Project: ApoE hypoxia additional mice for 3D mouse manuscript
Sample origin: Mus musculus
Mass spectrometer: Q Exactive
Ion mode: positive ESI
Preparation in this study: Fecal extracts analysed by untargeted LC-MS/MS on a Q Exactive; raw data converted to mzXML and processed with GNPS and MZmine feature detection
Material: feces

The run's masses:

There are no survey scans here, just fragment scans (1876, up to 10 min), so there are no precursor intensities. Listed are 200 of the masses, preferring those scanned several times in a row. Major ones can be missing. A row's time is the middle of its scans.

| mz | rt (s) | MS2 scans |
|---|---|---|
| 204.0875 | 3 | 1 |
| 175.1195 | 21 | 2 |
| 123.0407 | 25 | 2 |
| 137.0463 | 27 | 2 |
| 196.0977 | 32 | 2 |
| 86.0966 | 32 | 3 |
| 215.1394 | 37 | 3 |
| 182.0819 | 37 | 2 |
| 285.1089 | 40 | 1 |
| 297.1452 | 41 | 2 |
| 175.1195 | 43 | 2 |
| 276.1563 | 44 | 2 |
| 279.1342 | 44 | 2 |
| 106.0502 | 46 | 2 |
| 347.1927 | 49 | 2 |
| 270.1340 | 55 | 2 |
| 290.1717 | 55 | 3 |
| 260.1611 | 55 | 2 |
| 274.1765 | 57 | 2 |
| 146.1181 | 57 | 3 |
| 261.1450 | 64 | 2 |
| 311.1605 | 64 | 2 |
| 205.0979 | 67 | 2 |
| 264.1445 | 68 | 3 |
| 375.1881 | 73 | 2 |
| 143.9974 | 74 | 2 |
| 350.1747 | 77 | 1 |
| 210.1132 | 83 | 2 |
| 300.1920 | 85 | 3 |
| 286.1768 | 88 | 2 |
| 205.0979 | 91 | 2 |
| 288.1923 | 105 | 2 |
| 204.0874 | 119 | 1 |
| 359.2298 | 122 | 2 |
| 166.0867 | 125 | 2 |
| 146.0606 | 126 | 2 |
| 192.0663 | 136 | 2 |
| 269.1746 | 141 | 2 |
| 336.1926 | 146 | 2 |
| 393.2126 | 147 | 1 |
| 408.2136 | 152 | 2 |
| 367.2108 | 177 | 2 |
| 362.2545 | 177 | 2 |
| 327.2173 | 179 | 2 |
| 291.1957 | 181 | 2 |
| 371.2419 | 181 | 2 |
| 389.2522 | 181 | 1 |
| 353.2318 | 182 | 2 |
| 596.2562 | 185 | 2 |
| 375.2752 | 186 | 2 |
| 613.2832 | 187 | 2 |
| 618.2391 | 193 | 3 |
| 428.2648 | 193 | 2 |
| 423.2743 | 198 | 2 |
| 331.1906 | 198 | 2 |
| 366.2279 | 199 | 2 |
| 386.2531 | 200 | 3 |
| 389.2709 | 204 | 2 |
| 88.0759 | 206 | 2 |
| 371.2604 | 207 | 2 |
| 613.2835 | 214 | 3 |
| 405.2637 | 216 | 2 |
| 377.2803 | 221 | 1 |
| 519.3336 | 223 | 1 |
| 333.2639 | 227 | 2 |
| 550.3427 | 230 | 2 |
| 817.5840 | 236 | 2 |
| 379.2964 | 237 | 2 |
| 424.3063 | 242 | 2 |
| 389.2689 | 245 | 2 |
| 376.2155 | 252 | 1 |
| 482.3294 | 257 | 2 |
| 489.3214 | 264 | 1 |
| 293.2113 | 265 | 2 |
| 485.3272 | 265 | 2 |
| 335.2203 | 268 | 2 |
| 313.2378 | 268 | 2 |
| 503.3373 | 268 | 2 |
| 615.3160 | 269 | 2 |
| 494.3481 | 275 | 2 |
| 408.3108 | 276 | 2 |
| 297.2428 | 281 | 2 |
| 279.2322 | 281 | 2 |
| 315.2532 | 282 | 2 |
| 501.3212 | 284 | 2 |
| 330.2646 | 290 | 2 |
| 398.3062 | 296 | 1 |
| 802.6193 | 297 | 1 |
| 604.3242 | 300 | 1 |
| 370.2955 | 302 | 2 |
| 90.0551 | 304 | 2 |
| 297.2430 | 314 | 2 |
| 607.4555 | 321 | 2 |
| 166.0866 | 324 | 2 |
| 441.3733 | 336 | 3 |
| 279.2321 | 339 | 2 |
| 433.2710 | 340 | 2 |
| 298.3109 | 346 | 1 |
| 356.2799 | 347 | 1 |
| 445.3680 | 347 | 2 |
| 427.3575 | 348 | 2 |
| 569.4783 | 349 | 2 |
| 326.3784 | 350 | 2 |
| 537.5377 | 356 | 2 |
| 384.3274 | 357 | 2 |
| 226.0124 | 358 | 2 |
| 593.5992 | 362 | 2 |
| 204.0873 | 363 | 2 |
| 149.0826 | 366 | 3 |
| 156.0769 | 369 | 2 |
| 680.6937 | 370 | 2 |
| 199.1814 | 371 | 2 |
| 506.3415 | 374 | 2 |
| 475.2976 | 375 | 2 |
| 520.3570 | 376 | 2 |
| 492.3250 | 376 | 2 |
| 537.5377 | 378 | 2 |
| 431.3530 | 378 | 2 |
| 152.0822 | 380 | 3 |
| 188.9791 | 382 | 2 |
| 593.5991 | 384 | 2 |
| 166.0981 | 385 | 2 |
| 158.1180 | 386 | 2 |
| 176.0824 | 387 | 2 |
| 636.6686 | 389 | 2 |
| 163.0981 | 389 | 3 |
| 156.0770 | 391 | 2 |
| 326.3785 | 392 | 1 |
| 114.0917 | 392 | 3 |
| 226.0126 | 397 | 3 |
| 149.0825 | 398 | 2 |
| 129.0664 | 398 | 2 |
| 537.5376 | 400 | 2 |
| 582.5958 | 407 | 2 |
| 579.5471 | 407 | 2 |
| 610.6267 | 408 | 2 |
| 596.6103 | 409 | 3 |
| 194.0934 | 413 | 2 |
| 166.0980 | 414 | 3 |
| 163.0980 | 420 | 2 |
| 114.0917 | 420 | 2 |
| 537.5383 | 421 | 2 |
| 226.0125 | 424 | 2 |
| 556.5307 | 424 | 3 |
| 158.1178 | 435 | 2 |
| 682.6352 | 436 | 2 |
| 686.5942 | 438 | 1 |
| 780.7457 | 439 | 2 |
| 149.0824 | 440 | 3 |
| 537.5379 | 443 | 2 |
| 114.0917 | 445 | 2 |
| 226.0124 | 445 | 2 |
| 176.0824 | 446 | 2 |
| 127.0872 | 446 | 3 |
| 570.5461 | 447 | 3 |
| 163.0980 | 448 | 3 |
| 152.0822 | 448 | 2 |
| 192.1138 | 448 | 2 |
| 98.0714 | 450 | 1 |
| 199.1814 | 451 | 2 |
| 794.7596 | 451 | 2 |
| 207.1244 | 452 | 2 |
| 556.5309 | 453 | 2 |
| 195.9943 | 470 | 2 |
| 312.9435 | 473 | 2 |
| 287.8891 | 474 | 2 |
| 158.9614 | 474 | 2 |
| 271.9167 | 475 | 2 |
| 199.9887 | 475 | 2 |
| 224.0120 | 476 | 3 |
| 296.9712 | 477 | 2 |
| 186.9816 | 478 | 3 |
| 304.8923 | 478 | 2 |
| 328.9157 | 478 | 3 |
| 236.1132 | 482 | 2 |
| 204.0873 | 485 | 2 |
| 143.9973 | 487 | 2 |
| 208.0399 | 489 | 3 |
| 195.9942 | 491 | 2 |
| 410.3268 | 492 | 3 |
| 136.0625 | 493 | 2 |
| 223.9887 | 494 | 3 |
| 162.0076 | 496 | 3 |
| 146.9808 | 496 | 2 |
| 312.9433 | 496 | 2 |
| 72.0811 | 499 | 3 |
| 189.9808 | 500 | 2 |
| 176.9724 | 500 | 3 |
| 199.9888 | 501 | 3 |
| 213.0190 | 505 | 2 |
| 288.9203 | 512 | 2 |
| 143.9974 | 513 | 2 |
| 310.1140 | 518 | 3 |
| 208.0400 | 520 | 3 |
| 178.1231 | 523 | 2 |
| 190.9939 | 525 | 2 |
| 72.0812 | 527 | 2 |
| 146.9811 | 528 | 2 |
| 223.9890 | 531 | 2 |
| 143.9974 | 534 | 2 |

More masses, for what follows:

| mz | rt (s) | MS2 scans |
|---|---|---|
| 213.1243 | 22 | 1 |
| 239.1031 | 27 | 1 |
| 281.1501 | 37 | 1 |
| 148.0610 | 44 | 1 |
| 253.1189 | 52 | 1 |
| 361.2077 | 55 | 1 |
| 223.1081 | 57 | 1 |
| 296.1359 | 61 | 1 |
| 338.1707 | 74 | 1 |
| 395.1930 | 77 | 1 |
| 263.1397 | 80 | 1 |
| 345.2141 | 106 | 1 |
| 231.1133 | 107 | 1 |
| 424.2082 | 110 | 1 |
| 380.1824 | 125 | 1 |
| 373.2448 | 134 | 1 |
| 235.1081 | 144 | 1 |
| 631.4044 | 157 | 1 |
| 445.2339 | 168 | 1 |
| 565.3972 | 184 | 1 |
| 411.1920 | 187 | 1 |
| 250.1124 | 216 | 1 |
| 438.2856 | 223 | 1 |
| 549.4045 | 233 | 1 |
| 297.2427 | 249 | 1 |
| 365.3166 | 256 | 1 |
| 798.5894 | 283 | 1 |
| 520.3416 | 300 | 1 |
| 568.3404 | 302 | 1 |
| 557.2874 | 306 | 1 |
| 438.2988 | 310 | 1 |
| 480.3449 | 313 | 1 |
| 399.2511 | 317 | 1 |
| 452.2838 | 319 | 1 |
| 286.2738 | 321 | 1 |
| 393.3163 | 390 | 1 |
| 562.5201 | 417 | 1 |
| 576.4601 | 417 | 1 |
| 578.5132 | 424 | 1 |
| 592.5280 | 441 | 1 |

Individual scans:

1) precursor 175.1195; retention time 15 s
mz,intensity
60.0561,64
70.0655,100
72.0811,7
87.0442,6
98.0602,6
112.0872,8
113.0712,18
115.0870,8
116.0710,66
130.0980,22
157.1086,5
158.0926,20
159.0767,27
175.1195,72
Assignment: Level 2: Arginine | C6H14N4O2 | [M+H]+ | N=C(N)NCCCC(N)C(=O)O. Compound class: Organic acids and derivatives / Carboxylic acids and derivatives.
Fragment ions:
  70.0655 C4H8N+
  72.0811 C4H10N+
  98.0602 C5H8NO+ loss of CH7N3O
  112.0872 C5H10N3+ loss of CH5NO2
  113.0712 C5H9N2O+ loss of CH6N2O
  115.0870 C5H11N2O+ loss of CH4N2O
  116.0710 C5H10NO2+ from *CCCC(N)C(=O)O
  130.0980 C5H12N3O+ loss of CH3NO
  157.1086 C6H13N4O+ loss of H2O
  158.0926 C6H12N3O2+ loss of NH3
  175.1195 precursor

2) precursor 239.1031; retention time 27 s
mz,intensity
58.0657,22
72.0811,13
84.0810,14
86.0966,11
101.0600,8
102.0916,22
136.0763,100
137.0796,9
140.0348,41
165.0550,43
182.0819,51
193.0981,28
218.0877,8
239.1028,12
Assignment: Level 3: C11H14N2O4 | [M+H]+ | Gly-Tyr or isomer | NCC(=O)NC(Cc1ccc(O)cc1)C(=O)O. Class: Carboxylic acids and derivatives.
Fragment ions:
  72.0811 C4H10N+
  84.0810 C5H10N+
  86.0966 C5H12N+
  136.0763 C8H10NO+
  140.0348 C6H6NO3+ loss of C5H9NO
  165.0550 C9H9O3+ loss of C2H6N2O
  182.0819 C9H12NO3+ loss of C2H3NO
  193.0981 C10H13N2O2+ loss of CH2O2
  239.1028 precursor

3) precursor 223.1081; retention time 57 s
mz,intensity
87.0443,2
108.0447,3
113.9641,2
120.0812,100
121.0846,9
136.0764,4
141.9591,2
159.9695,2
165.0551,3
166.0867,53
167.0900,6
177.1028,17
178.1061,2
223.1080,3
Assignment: Putatively Glycyl-L-phenylalanine (C11H14N2O3, [M+H]+): NCC(=O)NC(Cc1ccccc1)C(=O)O. Belongs to Organic acids and derivatives / Carboxylic acids and derivatives.
Fragment ions:
  120.0812 C8H10N+ phenylalanine immonium
  165.0551 C9H9O3+ loss of C2H6N2
  166.0867 C9H12NO2+ from *NC(Cc1ccccc1)C(=O)O
  177.1028 C10H13N2O+ loss of CH2O2
  223.1080 precursor

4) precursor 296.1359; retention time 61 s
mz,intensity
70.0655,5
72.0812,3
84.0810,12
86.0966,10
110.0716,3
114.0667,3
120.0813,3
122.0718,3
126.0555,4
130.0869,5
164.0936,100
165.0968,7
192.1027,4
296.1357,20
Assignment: [M+H]+ of C12H17N5O4; a weak lead is N6,N6-Dimethyladenosine, CN(C)c1ncnc2c1ncn2C1OC(CO)C(O)C1O or something close to it. Likely class: Purine nucleosides.
Fragment ions:
  70.0655 C4H8N+
  84.0810 C5H10N+
  86.0966 C5H12N+
  126.0555 C6H8NO2+
  130.0869 C6H12NO2+
  164.0936 C7H10N5+
  296.1357 precursor

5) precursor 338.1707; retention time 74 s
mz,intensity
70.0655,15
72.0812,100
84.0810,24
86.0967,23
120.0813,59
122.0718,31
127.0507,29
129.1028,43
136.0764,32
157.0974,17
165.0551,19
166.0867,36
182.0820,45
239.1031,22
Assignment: [M+H]+ of C16H23N3O5; a weak lead is Val-Gly-Tyr, CC(C)C(N)C(=O)NCC(=O)NC(Cc1ccc(O)cc1)C(=O)O or something close to it.
Structure candidates for C16H23N3O5 [M+H]+, most likely first:
  Val-Gly-Tyr, CC(C)C(N)C(=O)NCC(=O)NC(Cc1ccc(O)cc1)C(=O)O 0.34
  Gly-Val-Tyr, CC(C)C(NC(=O)CN)C(=O)NC(Cc1ccc(O)cc1)C(=O)O 0.08
  not listed 0.58
Fragment ions:
  70.0655 C4H8N+
  72.0812 C4H10N+
  84.0810 C5H10N+
  86.0967 C5H12N+
  120.0813 C8H10N+
  122.0718 C6H8N3+
  127.0507 C5H7N2O2+
  129.1028 C6H13N2O+
  136.0764 C8H10NO+
  157.0974 C7H13N2O2+
  165.0551 C9H9O3+
  166.0867 C9H12NO2+
  182.0820 C9H12NO3+
  239.1031 C11H15N2O4+ loss of C5H9NO

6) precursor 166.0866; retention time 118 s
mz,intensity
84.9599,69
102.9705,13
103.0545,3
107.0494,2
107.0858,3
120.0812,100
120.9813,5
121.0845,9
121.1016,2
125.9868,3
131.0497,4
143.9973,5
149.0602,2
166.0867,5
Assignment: Likely Phenylalanine, NC(Cc1ccccc1)C(=O)O (C9H11NO2, [M+H]+).
Structure candidates for C9H11NO2 [M+H]+, most likely first:
  Phenylalanine, NC(Cc1ccccc1)C(=O)O 0.83
  not listed 0.17
Fragment ions:
  120.0812 C8H10N+ phenylalanine immonium
  166.0867 precursor

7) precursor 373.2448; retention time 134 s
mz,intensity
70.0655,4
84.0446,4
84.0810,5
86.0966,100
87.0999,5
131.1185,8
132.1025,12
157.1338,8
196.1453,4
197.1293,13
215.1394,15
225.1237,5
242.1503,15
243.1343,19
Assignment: [M+H]+ of C17H32N4O5; a weak lead is Gln-Leu-Ile, CCC(C)C(NC(=O)C(CC(C)C)NC(=O)C(N)CCC(N)=O)C(=O)O or something close to it. Likely class: Carboxylic acids and derivatives.
Fragment ions:
  70.0655 C4H8N+
  84.0810 C5H10N+
  86.0966 C5H12N+
  131.1185 C6H15N2O+
  132.1025 C6H14NO2+
  157.1338 C8H17N2O+
  197.1293 C10H17N2O2+
  215.1394 C10H19N2O3+
  225.1237 C11H17N2O3+
  242.1503 C11H20N3O3+
  243.1343 C11H19N2O4+

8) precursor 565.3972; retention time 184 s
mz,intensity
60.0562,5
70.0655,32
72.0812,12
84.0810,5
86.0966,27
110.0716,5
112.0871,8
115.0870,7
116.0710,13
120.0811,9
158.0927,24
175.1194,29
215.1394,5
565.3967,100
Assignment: Arg-CA, CC(CCC(=O)NC(CCCNC(=N)N)C(=O)O)C1CCC2C3C(O)CC4CC(O)CCC4(C)C3CC(O)C12C or a close isomer (C30H52N4O6, [M+H]+). Likely class: Steroids and steroid derivatives.
Fragment ions:
  70.0655 C4H8N+
  72.0812 C4H10N+
  84.0810 C5H10N+
  86.0966 C5H12N+
  110.0716 C5H8N3+
  112.0871 C5H10N3+
  115.0870 C5H11N2O+
  116.0710 C5H10NO2+
  120.0811 C8H10N+
  158.0927 C6H12N3O2+
  175.1194 C6H15N4O2+
  215.1394 C10H19N2O3+
  565.3967 precursor

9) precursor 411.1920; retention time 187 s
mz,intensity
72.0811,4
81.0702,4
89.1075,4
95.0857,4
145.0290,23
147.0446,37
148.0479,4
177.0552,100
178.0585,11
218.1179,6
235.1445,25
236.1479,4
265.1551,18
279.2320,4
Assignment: Likely COc1cc(C=CC(=O)NCCCCNC(=O)C=Cc2ccc(O)cc2)ccc1O (C23H26N2O5, [M+H]+). Likely class: Cinnamic acids and derivatives.
Structure candidates for C23H26N2O5 [M+H]+, most likely first:
  COc1cc(C=CC(=O)NCCCCNC(=O)C=Cc2ccc(O)cc2)ccc1O 0.71
  Coumaroyl feruloylputrescine, COc1cc(C=CC(=O)N(CCCCN)C(=O)C=Cc2ccc(O)cc2)ccc1O 0.04
  not listed 0.25
Fragment ions:
  72.0811 C4H10N+
  89.1075 C4H13N2+
  95.0857 C7H11+
  145.0290 C9H5O2+
  147.0446 C9H7O2+ coumaroyl acylium
  177.0552 C10H9O3+ feruloyl acylium
  218.1179 C13H16NO2+ from *CCCCNC(=O)C=Cc1ccc(O)cc1
  235.1445 C13H19N2O2+ from *NCCCCNC(=O)C=Cc1ccc(O)cc1
  265.1551 C14H21N2O3+

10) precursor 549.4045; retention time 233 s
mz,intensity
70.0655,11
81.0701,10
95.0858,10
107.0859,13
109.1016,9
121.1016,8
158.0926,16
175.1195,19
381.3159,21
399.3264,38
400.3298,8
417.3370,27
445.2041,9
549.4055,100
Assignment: [M+H]+ of C30H52N4O5; a weak lead is Arg-UDCA, CC(CCC(=O)NC(CCCNC(=N)N)C(=O)O)C1CCC2C3C(O)CC4CC(O)CCC4(C)C3CCC12C or something close to it. This scan alone may not settle the call.
Fragment ions:
  70.0655 C4H8N+
  81.0701 C6H9+
  95.0858 C7H11+
  107.0859 C8H11+
  109.1016 C8H13+
  158.0926 C6H12N3O2+
  175.1195 C6H15N4O2+
  381.3159 C27H41O+
  399.3264 C27H43O2+
  417.3370 C27H45O3+
  549.4055 precursor

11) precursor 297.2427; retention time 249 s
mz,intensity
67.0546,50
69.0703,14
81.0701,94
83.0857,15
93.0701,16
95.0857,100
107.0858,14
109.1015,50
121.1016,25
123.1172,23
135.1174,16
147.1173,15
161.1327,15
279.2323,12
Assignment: Tentatively the lipid FA 18:1;O2 (C18H34O4, [M+H-H2O]+).
Fragment ions:
  67.0546 C5H7+
  69.0703 C5H9+
  81.0701 C6H9+
  83.0857 C6H11+
  93.0701 C7H9+
  95.0857 C7H11+
  107.0858 C8H11+
  109.1015 C8H13+
  123.1172 C9H15+
  135.1174 C10H15+
  147.1173 C11H15+
  161.1327 C12H17+
  279.2323 C18H31O2+ loss of H2O

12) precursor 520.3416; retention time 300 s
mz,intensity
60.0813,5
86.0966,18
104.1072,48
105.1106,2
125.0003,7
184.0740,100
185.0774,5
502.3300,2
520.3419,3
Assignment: [M+H]+ of LPC 18:2, C26H50NO7P (rule-based lipid annotation).
Fragment ions:
  60.0813 C3H10N+
  86.0966 C5H12N+
  104.1072 C5H14NO+
  125.0003 C2H6O4P+
  184.0740 C5H15NO4P+
  520.3419 precursor

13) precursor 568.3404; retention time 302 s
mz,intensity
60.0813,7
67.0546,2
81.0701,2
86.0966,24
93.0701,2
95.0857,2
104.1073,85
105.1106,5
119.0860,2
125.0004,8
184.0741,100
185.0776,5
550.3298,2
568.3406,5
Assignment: Fragments are those of a lysophosphatidylcholine. Mass fits LPC 22:6, C30H50NO7P, as [M+H]+.
Fragment ions:
  60.0813 C3H10N+
  86.0966 C5H12N+
  104.1073 C5H14NO+
  125.0004 C2H6O4P+
  184.0741 C5H15NO4P+
  568.3406 precursor

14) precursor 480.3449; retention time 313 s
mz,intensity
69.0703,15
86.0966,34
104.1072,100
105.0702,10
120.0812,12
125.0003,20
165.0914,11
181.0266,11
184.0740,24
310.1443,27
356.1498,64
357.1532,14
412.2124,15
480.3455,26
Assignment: Probably LPC O-16:1, C24H50NO6P, as [M+H]+.
Fragment ions:
  69.0703 C5H9+
  86.0966 C5H12N+
  104.1072 C5H14NO+
  105.0702 C8H9+
  120.0812 C8H10N+
  125.0003 C2H6O4P+
  165.0914 C10H13O2+
  181.0266 C5H10O5P+
  184.0740 C5H15NO4P+
  480.3455 precursor

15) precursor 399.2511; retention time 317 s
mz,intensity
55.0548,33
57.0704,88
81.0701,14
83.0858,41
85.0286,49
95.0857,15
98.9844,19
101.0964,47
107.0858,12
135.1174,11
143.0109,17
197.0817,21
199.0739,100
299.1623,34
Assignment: Likely Tri(butoxyethyl)phosphate, CCCCOCCOP(=O)(OCCOCCCC)OCCOCCCC (C18H39O7P, [M+H]+).
Structure candidates for C18H39O7P [M+H]+, most likely first:
  Tri(butoxyethyl)phosphate, CCCCOCCOP(=O)(OCCOCCCC)OCCOCCCC 0.84
  not listed 0.16
Fragment ions:
  55.0548 C4H7+
  57.0704 C4H9+ from *CCCC
  81.0701 C6H9+
  83.0858 C6H11+
  85.0286 C4H5O2+
  95.0857 C7H11+
  98.9844 H4O4P+
  101.0964 C6H13O+ from *CCOCCCC
  107.0858 C8H11+
  135.1174 C10H15+
  143.0109 C2H8O5P+
  197.0817 C10H13O4+
  199.0739 C6H16O5P+
  299.1623 C12H28O6P+ from *OP(=O)(OCCOCCCC)OCCOCCCC

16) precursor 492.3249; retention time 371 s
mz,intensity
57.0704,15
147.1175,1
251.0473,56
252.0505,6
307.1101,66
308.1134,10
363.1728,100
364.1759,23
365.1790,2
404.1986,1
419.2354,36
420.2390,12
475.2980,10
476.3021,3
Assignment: Tentatively bis(2,4-ditert-butylphenyl) hydrogen phosphate, CC(C)(C)c1ccc(OP(=O)(O)Oc2ccc(C(C)(C)C)cc2C(C)(C)C)c(C(C)(C)C)c1 (C28H43O4P, [M+NH4]+). Likely class: Organic phosphoric acids and derivatives.
Structure candidates for C28H43O4P [M+NH4]+, most likely first:
  bis(2,4-ditert-butylphenyl) hydrogen phosphate, CC(C)(C)c1ccc(OP(=O)(O)Oc2ccc(C(C)(C)C)cc2C(C)(C)C)c(C(C)(C)C)c1 0.64
  bis(2,6-ditert-butylphenyl) hydrogen phosphate, CC(C)(C)c1cccc(C(C)(C)C)c1OP(=O)(O)Oc1c(C(C)(C)C)cccc1C(C)(C)C 0.04
  bis(3,5-ditert-butylphenyl) hydrogen phosphate, CC(C)(C)c1cc(OP(=O)(O)Oc2cc(C(C)(C)C)cc(C(C)(C)C)c2)cc(C(C)(C)C)c1 0.03
  not listed 0.29
Fragment ions:
  57.0704 C4H9+
  251.0473 C12H12O4P+
  307.1101 C16H20O4P+
  363.1728 C20H28O4P+
  419.2354 C24H36O4P+ loss of C4H11N
  475.2980 C28H44O4P+ loss of NH3

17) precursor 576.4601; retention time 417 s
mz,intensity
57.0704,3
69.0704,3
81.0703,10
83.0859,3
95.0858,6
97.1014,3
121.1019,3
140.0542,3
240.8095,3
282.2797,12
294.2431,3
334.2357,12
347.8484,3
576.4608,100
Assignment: [M+Na]+ of C33H63NO5; a weak lead is CC(C)CCCCCCCCCCCC(=O)OC(CCCCCCCCCCC(C)C)CC(=O)NCC(=O)O or something close to it. Likely class: Carboxylic acids and derivatives. This ion alone may not settle the call.
Fragment ions:
  57.0704 C4H9+
  69.0704 C5H9+
  81.0703 C6H9+
  83.0859 C6H11+
  95.0858 C7H11+
  97.1014 C7H13+
  282.2797 C18H36NO+
  294.2431 C18H32NO2+
  334.2357 C18H33NNaO3+
  576.4608 precursor

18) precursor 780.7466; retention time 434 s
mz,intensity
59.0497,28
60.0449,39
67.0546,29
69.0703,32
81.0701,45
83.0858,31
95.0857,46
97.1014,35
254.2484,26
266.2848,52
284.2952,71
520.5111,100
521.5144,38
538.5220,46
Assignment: [M+H]+ of C49H97NO5; a weak lead is CCCCCCCCCCCCCCCC(O)C(CO)NC(=O)CC(CCCCCCCCCCCCC)OC(=O)CCCCCCCCCCCCCC or something close to it. Likely class: Fatty Acyls.
Structure candidates for C49H97NO5 [M+H]+, most likely first:
  CCCCCCCCCCCCCCCC(O)C(CO)NC(=O)CC(CCCCCCCCCCCCC)OC(=O)CCCCCCCCCCCCCC 0.29
  not listed 0.71
Fragment ions:
  59.0497 C3H7O+
  60.0449 C2H6NO+
  67.0546 C5H7+
  69.0703 C5H9+
  81.0701 C6H9+
  83.0858 C6H11+
  95.0857 C7H11+
  97.1014 C7H13+
  254.2484 C16H32NO+
  266.2848 C18H36N+
  284.2952 C18H38NO+
  520.5111 C34H66NO2+
  538.5220 C34H68NO3+

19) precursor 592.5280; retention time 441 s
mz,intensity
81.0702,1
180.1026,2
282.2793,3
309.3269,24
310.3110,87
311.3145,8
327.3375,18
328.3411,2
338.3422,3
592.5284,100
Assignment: Probably Cer 35:0;O3, C35H71NO4, as [M+Na]+. This ion alone may not settle the call.
Fragment ions:
  310.3110 C20H40NO+
  592.5284 precursor

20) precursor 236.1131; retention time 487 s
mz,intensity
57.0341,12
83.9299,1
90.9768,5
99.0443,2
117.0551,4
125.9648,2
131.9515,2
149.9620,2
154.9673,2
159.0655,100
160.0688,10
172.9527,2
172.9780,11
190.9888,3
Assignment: [M+NH4]+ of C9H14O6; probably triacetin, CC(=O)OCC(COC(C)=O)OC(C)=O or a near isomer.
Structure candidates for C9H14O6 [M+NH4]+, most likely first:
  triacetin, CC(=O)OCC(COC(C)=O)OC(C)=O 0.49
  not listed 0.51
Fragment ions:
  57.0341 C3H5O+
  159.0655 C7H11O4+ loss of C2H7NO2

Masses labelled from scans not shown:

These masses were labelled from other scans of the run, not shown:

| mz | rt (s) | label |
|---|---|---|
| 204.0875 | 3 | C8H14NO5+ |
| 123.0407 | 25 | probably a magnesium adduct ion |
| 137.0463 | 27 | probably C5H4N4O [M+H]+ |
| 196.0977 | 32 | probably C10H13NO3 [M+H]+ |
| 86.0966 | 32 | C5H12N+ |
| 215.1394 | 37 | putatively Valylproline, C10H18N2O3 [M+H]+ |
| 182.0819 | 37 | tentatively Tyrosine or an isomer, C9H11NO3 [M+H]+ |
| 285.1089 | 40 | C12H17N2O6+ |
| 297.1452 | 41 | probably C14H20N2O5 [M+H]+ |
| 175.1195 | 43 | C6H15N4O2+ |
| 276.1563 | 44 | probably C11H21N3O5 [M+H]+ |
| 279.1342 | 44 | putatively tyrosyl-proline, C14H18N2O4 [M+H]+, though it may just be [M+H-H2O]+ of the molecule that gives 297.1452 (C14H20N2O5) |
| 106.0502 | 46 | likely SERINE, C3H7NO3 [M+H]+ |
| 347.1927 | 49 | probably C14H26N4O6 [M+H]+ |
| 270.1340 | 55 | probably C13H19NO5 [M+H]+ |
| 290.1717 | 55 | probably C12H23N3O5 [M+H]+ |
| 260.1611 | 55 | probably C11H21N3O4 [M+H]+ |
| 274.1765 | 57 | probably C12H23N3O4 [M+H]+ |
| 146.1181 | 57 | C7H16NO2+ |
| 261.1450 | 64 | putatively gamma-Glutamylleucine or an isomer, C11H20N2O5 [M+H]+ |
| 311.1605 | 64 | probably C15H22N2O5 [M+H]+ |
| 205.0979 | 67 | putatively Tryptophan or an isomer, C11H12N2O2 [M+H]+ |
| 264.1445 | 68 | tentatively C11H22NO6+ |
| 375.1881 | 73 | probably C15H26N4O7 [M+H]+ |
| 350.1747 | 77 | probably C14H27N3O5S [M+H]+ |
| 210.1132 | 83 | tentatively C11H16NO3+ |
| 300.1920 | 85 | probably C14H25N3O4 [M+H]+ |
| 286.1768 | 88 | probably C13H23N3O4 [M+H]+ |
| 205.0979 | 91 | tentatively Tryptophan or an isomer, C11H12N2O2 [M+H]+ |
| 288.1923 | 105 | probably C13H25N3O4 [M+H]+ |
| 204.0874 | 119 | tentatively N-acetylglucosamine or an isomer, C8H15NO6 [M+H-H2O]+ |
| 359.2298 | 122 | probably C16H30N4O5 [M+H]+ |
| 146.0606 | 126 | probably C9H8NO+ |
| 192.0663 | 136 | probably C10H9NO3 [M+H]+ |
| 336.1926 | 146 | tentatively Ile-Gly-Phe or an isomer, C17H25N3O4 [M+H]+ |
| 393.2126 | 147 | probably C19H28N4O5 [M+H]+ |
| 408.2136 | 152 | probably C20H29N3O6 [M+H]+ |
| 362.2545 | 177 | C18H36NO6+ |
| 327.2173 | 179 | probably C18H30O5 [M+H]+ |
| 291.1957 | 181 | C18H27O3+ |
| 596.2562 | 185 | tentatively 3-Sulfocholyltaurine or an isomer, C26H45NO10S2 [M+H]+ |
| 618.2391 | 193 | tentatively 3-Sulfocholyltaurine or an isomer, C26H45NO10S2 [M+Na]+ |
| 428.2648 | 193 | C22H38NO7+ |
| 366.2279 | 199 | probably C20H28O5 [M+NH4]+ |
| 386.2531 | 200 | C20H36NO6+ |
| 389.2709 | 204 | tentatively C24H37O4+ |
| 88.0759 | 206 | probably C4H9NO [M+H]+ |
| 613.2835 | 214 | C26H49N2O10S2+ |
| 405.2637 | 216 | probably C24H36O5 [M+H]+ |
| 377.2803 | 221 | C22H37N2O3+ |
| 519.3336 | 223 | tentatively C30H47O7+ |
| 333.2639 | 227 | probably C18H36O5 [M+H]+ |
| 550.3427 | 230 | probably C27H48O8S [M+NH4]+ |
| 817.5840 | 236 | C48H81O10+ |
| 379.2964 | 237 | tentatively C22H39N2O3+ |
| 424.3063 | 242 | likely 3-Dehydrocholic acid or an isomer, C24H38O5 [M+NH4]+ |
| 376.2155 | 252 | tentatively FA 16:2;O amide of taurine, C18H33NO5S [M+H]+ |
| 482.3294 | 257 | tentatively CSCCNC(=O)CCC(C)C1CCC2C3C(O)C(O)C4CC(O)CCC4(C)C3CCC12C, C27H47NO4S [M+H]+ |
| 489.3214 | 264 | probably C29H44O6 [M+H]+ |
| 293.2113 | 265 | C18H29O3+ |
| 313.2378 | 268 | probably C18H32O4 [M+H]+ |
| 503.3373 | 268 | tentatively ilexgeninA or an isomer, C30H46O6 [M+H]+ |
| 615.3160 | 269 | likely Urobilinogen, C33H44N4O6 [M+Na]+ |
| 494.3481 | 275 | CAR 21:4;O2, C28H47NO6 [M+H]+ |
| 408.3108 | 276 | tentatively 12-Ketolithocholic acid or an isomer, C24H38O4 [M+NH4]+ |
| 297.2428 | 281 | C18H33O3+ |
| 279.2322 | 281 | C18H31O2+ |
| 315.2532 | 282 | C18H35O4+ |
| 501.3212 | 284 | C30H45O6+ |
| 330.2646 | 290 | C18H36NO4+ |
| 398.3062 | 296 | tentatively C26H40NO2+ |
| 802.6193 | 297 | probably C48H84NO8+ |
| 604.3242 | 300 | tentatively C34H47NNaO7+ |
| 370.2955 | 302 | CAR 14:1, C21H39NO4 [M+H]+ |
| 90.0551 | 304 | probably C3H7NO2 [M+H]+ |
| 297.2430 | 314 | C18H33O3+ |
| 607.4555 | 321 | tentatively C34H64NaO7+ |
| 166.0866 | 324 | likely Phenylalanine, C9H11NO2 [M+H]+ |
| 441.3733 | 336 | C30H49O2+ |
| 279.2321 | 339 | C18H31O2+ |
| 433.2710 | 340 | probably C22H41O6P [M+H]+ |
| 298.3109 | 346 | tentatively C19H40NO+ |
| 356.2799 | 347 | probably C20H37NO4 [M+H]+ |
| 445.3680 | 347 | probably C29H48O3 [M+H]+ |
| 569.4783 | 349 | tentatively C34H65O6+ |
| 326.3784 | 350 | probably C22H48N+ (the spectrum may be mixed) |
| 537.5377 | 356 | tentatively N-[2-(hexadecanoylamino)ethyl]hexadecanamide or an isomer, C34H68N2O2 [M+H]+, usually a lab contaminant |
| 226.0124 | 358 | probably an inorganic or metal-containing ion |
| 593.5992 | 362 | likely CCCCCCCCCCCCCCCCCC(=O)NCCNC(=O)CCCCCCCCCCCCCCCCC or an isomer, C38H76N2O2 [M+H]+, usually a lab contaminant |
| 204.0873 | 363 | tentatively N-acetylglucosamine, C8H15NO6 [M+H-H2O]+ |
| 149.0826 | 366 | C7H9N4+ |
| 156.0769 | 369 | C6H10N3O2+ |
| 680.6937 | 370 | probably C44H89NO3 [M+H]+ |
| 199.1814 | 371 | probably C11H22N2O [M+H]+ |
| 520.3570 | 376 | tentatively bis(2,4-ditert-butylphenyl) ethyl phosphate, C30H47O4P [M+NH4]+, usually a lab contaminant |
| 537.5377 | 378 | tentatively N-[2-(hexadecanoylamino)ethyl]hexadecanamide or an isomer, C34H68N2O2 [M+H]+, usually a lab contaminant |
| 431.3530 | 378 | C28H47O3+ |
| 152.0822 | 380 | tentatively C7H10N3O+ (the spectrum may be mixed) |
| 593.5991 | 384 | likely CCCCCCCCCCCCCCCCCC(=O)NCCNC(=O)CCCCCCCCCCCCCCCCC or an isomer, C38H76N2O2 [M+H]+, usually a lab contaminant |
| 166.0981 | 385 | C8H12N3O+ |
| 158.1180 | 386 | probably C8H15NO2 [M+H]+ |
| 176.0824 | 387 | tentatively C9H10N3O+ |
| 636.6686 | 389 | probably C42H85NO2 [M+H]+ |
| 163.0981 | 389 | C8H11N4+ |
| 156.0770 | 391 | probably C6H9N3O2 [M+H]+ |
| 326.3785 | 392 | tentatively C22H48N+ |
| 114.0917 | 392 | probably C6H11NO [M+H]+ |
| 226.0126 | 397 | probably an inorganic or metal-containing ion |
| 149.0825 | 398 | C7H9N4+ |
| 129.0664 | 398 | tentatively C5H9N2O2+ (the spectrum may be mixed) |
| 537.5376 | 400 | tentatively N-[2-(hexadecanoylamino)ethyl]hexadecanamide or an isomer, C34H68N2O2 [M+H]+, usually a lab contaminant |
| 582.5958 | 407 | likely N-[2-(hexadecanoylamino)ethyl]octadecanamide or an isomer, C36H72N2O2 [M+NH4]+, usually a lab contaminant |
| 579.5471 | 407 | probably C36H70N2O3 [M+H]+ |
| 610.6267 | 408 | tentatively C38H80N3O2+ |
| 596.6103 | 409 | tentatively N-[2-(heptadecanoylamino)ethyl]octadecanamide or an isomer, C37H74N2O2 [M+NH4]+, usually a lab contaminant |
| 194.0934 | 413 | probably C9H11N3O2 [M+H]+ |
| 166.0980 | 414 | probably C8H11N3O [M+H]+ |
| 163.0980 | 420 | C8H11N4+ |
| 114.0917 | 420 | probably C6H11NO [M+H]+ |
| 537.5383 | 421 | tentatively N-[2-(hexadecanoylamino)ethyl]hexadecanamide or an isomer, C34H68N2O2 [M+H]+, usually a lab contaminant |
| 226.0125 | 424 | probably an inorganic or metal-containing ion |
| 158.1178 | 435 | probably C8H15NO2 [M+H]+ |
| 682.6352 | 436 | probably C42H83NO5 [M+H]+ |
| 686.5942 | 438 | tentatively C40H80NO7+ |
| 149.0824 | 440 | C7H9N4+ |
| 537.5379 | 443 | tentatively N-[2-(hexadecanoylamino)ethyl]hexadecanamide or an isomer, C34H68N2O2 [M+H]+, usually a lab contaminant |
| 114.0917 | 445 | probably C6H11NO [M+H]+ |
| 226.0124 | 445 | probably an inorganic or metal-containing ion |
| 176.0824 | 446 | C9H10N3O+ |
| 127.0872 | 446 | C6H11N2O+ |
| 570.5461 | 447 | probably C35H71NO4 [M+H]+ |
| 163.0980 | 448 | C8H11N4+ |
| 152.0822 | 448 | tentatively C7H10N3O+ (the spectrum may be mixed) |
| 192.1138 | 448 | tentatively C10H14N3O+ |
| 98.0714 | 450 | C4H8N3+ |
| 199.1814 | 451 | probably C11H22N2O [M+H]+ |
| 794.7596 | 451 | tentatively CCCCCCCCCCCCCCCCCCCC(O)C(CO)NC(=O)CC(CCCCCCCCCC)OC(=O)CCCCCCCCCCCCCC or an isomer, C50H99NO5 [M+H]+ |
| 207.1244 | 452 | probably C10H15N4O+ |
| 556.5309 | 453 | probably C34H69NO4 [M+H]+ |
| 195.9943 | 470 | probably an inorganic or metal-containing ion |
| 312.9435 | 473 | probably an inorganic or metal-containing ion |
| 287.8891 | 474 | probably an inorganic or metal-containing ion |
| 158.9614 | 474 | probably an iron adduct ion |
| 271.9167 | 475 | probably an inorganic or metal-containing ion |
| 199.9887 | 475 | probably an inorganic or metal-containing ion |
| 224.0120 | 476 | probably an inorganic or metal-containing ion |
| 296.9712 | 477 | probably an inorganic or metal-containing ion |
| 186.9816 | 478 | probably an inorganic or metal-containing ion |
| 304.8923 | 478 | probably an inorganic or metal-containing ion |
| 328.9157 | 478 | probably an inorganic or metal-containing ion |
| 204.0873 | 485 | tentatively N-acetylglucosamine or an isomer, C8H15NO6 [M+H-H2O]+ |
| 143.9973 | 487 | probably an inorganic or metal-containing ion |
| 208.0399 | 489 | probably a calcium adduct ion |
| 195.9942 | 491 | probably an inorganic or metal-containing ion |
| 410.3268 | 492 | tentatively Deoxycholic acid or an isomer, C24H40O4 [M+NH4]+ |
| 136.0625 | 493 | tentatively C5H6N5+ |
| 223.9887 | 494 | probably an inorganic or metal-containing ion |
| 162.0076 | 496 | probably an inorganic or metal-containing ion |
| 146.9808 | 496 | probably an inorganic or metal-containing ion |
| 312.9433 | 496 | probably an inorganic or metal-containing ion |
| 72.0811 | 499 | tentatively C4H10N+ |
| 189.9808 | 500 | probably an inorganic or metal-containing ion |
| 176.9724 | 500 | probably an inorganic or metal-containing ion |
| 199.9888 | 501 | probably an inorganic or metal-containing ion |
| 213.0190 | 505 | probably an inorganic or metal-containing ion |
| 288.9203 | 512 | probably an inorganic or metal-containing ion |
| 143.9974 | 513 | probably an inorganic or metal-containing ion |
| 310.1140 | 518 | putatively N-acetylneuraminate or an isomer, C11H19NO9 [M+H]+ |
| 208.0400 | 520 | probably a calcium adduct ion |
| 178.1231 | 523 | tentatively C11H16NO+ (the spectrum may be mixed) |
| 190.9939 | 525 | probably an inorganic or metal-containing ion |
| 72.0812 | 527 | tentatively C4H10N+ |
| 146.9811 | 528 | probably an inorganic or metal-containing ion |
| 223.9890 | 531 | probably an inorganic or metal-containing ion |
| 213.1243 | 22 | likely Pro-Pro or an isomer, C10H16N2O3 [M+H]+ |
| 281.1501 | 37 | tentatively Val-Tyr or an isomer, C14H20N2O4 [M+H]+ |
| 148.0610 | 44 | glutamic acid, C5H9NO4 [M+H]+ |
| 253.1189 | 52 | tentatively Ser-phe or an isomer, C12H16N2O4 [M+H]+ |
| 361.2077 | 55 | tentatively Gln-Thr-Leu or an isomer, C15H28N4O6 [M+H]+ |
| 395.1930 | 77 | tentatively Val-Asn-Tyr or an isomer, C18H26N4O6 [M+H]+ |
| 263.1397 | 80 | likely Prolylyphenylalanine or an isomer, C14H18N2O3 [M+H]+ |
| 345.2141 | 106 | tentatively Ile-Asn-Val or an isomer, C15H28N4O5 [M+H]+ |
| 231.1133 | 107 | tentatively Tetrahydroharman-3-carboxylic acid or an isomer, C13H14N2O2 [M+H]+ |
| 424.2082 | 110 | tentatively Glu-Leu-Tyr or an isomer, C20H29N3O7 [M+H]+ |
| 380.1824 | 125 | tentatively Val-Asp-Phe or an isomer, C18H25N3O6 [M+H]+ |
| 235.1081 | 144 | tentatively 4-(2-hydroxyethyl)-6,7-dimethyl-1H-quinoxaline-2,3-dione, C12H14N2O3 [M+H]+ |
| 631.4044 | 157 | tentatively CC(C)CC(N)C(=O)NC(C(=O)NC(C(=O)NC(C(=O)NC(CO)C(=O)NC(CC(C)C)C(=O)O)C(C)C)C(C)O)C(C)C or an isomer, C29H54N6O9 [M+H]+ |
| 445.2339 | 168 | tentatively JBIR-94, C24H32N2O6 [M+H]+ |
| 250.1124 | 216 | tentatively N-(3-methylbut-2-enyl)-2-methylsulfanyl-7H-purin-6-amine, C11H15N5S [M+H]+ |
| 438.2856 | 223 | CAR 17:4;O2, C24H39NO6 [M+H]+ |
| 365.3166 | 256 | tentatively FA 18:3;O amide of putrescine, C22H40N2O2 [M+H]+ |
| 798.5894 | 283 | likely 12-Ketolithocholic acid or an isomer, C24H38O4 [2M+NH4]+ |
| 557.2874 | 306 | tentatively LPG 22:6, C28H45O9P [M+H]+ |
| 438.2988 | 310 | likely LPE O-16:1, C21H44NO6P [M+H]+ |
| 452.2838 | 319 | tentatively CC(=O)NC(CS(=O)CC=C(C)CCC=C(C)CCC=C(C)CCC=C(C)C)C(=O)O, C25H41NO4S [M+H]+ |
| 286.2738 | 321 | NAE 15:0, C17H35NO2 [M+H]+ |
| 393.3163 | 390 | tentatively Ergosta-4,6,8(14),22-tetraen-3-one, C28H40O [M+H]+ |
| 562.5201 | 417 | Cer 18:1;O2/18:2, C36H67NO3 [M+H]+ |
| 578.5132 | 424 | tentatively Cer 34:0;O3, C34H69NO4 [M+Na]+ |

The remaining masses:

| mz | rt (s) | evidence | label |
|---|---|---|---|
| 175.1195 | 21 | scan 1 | putatively Arginine, C6H14N4O2 [M+H]+ |
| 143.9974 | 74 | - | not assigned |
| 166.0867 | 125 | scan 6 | likely Phenylalanine, C9H11NO2 [M+H]+ |
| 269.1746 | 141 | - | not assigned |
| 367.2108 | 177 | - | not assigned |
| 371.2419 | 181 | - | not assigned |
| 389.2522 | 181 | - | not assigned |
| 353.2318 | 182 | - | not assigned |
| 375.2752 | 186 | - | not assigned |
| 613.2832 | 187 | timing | probably [M+NH4]+ of the molecule that gives 596.2562 (tentatively 3-Sulfocholyltaurine or an isomer) |
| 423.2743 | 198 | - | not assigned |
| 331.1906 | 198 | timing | probably [M+H-H2O]+ of the molecule that gives 366.2279 (C20H28O5) |
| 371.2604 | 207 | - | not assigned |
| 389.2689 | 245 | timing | probably [M+H-H2O]+ of the molecule that gives 424.3063 (likely 3-Dehydrocholic acid or an isomer) |
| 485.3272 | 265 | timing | probably [M+H-H2O]+ of the molecule that gives 503.3373 (tentatively ilexgeninA or an isomer) |
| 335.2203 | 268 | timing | probably [M+Na]+ of the molecule that gives 313.2378 (C18H32O4) |
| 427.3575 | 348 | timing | probably [M+H-H2O]+ of the molecule that gives 445.3680 (C29H48O3) |
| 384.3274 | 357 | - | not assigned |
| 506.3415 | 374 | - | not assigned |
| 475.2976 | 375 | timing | probably [M+H]+ of the molecule that gives 492.3250 (C28H43O4P), usually a lab contaminant |
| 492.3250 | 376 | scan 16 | tentatively bis(2,4-ditert-butylphenyl) hydrogen phosphate, C28H43O4P [M+NH4]+, usually a lab contaminant |
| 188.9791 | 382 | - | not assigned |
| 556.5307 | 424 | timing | probably [M+H]+ of the molecule that gives 578.5132 (tentatively Cer 34:0;O3) |
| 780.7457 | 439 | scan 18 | tentatively CCCCCCCCCCCCCCCC(O)C(CO)NC(=O)CC(CCCCCCCCCCCCC)OC(=O)CCCCCCCCCCCCCC or an isomer, C49H97NO5 [M+H]+ |
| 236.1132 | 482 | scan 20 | likely triacetin or an isomer, C9H14O6 [M+NH4]+ |
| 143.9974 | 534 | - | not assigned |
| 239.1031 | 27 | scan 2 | tentatively Gly-Tyr or an isomer, C11H14N2O4 [M+H]+ |
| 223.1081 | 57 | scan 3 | putatively Glycyl-L-phenylalanine, C11H14N2O3 [M+H]+ |
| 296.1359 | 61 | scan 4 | tentatively N6,N6-Dimethyladenosine or an isomer, C12H17N5O4 [M+H]+ |
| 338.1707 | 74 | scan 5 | tentatively Val-Gly-Tyr or an isomer, C16H23N3O5 [M+H]+ |
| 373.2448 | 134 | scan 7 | tentatively Gln-Leu-Ile or an isomer, C17H32N4O5 [M+H]+ |
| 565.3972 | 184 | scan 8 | Arg-CA or an isomer, C30H52N4O6 [M+H]+ |
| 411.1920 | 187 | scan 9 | likely COc1cc(C=CC(=O)NCCCCNC(=O)C=Cc2ccc(O)cc2)ccc1O, C23H26N2O5 [M+H]+ |
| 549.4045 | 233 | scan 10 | tentatively Arg-UDCA or an isomer, C30H52N4O5 [M+H]+ |
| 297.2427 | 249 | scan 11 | tentatively FA 18:1;O2, C18H34O4 [M+H-H2O]+ |
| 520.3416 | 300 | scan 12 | LPC 18:2, C26H50NO7P [M+H]+ |
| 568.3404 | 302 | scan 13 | LPC 22:6, C30H50NO7P [M+H]+ |
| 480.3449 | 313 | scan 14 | likely LPC O-16:1, C24H50NO6P [M+H]+ |
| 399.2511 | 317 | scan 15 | likely Tri(butoxyethyl)phosphate, C18H39O7P [M+H]+, usually a lab contaminant |
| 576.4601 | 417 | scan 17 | tentatively CC(C)CCCCCCCCCCCC(=O)OC(CCCCCCCCCCC(C)C)CC(=O)NCC(=O)O or an isomer, C33H63NO5 [M+Na]+ |
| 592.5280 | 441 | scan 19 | likely Cer 35:0;O3, C35H71NO4 [M+Na]+ |

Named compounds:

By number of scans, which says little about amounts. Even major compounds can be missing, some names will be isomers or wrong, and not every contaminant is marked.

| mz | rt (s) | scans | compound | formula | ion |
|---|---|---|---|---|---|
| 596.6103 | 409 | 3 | tentatively N-[2-(heptadecanoylamino)ethyl]octadecanamide or an isomer, usually a lab contaminant | C37H74N2O2 | [M+NH4]+ |
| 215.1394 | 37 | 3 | putatively Valylproline | C10H18N2O3 | [M+H]+ |
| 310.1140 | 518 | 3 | putatively N-acetylneuraminate or an isomer | C11H19NO9 | [M+H]+ |
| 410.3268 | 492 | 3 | tentatively Deoxycholic acid or an isomer | C24H40O4 | [M+NH4]+ |
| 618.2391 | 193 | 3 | tentatively 3-Sulfocholyltaurine or an isomer | C26H45NO10S2 | [M+Na]+ |
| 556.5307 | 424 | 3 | tentatively Cer 34:0;O3 | C34H69NO4 | probably [M+H]+ |
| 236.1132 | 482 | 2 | likely triacetin or an isomer | C9H14O6 | [M+NH4]+ |
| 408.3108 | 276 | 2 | tentatively 12-Ketolithocholic acid or an isomer | C24H38O4 | [M+NH4]+ |
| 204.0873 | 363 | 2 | tentatively N-acetylglucosamine | C8H15NO6 | [M+H-H2O]+ |
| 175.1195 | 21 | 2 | putatively Arginine | C6H14N4O2 | [M+H]+ |
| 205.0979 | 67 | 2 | putatively Tryptophan or an isomer | C11H12N2O2 | [M+H]+ |
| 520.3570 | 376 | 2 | tentatively bis(2,4-ditert-butylphenyl) ethyl phosphate, usually a lab contaminant | C30H47O4P | [M+NH4]+ |
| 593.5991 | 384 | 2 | likely CCCCCCCCCCCCCCCCCC(=O)NCCNC(=O)CCCCCCCCCCCCCCCCC or an isomer, usually a lab contaminant | C38H76N2O2 | [M+H]+ |
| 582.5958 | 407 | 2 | likely N-[2-(hexadecanoylamino)ethyl]octadecanamide or an isomer, usually a lab contaminant | C36H72N2O2 | [M+NH4]+ |
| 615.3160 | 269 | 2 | likely Urobilinogen | C33H44N4O6 | [M+Na]+ |
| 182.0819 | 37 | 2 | tentatively Tyrosine or an isomer | C9H11NO3 | [M+H]+ |
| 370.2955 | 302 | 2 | CAR 14:1 | C21H39NO4 | [M+H]+ |
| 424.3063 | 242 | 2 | likely 3-Dehydrocholic acid or an isomer | C24H38O5 | [M+NH4]+ |
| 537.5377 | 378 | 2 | tentatively N-[2-(hexadecanoylamino)ethyl]hexadecanamide or an isomer, usually a lab contaminant | C34H68N2O2 | [M+H]+ |
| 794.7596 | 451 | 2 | tentatively CCCCCCCCCCCCCCCCCCCC(O)C(CO)NC(=O)CC(CCCCCCCCCC)OC(=O)CCCCCCCCCCCCCC or an isomer | C50H99NO5 | [M+H]+ |
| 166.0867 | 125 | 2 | likely Phenylalanine | C9H11NO2 | [M+H]+ |
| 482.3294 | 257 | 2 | tentatively CSCCNC(=O)CCC(C)C1CCC2C3C(O)C(O)C4CC(O)CCC4(C)C3CCC12C | C27H47NO4S | [M+H]+ |
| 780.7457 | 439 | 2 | tentatively CCCCCCCCCCCCCCCC(O)C(CO)NC(=O)CC(CCCCCCCCCCCCC)OC(=O)CCCCCCCCCCCCCC or an isomer | C49H97NO5 | [M+H]+ |
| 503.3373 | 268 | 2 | tentatively ilexgeninA or an isomer | C30H46O6 | [M+H]+ |
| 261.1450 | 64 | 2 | putatively gamma-Glutamylleucine or an isomer | C11H20N2O5 | [M+H]+ |
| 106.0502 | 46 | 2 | likely SERINE | C3H7NO3 | [M+H]+ |
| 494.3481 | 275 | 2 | CAR 21:4;O2 | C28H47NO6 | [M+H]+ |
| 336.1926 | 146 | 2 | tentatively Ile-Gly-Phe or an isomer | C17H25N3O4 | [M+H]+ |
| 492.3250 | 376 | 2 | tentatively bis(2,4-ditert-butylphenyl) hydrogen phosphate, usually a lab contaminant | C28H43O4P | [M+NH4]+ |
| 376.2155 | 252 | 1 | tentatively FA 16:2;O amide of taurine | C18H33NO5S | [M+H]+ |
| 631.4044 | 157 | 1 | tentatively CC(C)CC(N)C(=O)NC(C(=O)NC(C(=O)NC(C(=O)NC(CO)C(=O)NC(CC(C)C)C(=O)O)C(C)C)C(C)O)C(C)C or an isomer | C29H54N6O9 | [M+H]+ |
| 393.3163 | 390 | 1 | tentatively Ergosta-4,6,8(14),22-tetraen-3-one | C28H40O | [M+H]+ |
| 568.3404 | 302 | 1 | LPC 22:6 | C30H50NO7P | [M+H]+ |
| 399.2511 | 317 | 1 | likely Tri(butoxyethyl)phosphate, usually a lab contaminant | C18H39O7P | [M+H]+ |
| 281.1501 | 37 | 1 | tentatively Val-Tyr or an isomer | C14H20N2O4 | [M+H]+ |
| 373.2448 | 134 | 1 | tentatively Gln-Leu-Ile or an isomer | C17H32N4O5 | [M+H]+ |
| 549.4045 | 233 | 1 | tentatively Arg-UDCA or an isomer | C30H52N4O5 | [M+H]+ |
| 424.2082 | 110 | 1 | tentatively Glu-Leu-Tyr or an isomer | C20H29N3O7 | [M+H]+ |
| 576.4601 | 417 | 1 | tentatively CC(C)CCCCCCCCCCCC(=O)OC(CCCCCCCCCCC(C)C)CC(=O)NCC(=O)O or an isomer | C33H63NO5 | [M+Na]+ |
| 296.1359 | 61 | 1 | tentatively N6,N6-Dimethyladenosine or an isomer | C12H17N5O4 | [M+H]+ |
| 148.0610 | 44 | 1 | glutamic acid | C5H9NO4 | [M+H]+ |
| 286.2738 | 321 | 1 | NAE 15:0 | C17H35NO2 | [M+H]+ |
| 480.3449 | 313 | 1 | likely LPC O-16:1 | C24H50NO6P | [M+H]+ |
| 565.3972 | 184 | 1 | Arg-CA or an isomer | C30H52N4O6 | [M+H]+ |
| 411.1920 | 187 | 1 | likely COc1cc(C=CC(=O)NCCCCNC(=O)C=Cc2ccc(O)cc2)ccc1O | C23H26N2O5 | [M+H]+ |
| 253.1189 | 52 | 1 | tentatively Ser-phe or an isomer | C12H16N2O4 | [M+H]+ |
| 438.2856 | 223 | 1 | CAR 17:4;O2 | C24H39NO6 | [M+H]+ |
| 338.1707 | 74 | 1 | tentatively Val-Gly-Tyr or an isomer | C16H23N3O5 | [M+H]+ |
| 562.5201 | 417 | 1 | Cer 18:1;O2/18:2 | C36H67NO3 | [M+H]+ |
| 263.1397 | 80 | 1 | likely Prolylyphenylalanine or an isomer | C14H18N2O3 | [M+H]+ |
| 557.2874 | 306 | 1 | tentatively LPG 22:6 | C28H45O9P | [M+H]+ |
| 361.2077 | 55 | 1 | tentatively Gln-Thr-Leu or an isomer | C15H28N4O6 | [M+H]+ |
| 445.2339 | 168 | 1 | tentatively JBIR-94 | C24H32N2O6 | [M+H]+ |
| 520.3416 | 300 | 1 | LPC 18:2 | C26H50NO7P | [M+H]+ |
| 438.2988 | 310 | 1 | likely LPE O-16:1 | C21H44NO6P | [M+H]+ |
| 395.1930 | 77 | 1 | tentatively Val-Asn-Tyr or an isomer | C18H26N4O6 | [M+H]+ |
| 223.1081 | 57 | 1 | putatively Glycyl-L-phenylalanine | C11H14N2O3 | [M+H]+ |
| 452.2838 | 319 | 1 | tentatively CC(=O)NC(CS(=O)CC=C(C)CCC=C(C)CCC=C(C)CCC=C(C)C)C(=O)O | C25H41NO4S | [M+H]+ |
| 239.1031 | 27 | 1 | tentatively Gly-Tyr or an isomer | C11H14N2O4 | [M+H]+ |
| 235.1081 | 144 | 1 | tentatively 4-(2-hydroxyethyl)-6,7-dimethyl-1H-quinoxaline-2,3-dione | C12H14N2O3 | [M+H]+ |
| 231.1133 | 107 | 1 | tentatively Tetrahydroharman-3-carboxylic acid or an isomer | C13H14N2O2 | [M+H]+ |
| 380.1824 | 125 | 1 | tentatively Val-Asp-Phe or an isomer | C18H25N3O6 | [M+H]+ |
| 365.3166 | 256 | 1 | tentatively FA 18:3;O amide of putrescine | C22H40N2O2 | [M+H]+ |
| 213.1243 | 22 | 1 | likely Pro-Pro or an isomer | C10H16N2O3 | [M+H]+ |
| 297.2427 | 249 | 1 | tentatively FA 18:1;O2 | C18H34O4 | [M+H-H2O]+ |
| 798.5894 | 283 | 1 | likely 12-Ketolithocholic acid or an isomer | C24H38O4 | [2M+NH4]+ |
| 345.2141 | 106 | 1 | tentatively Ile-Asn-Val or an isomer | C15H28N4O5 | [M+H]+ |
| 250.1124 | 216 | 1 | tentatively N-(3-methylbut-2-enyl)-2-methylsulfanyl-7H-purin-6-amine | C11H15N5S | [M+H]+ |
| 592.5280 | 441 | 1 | likely Cer 35:0;O3 | C35H71NO4 | [M+Na]+ |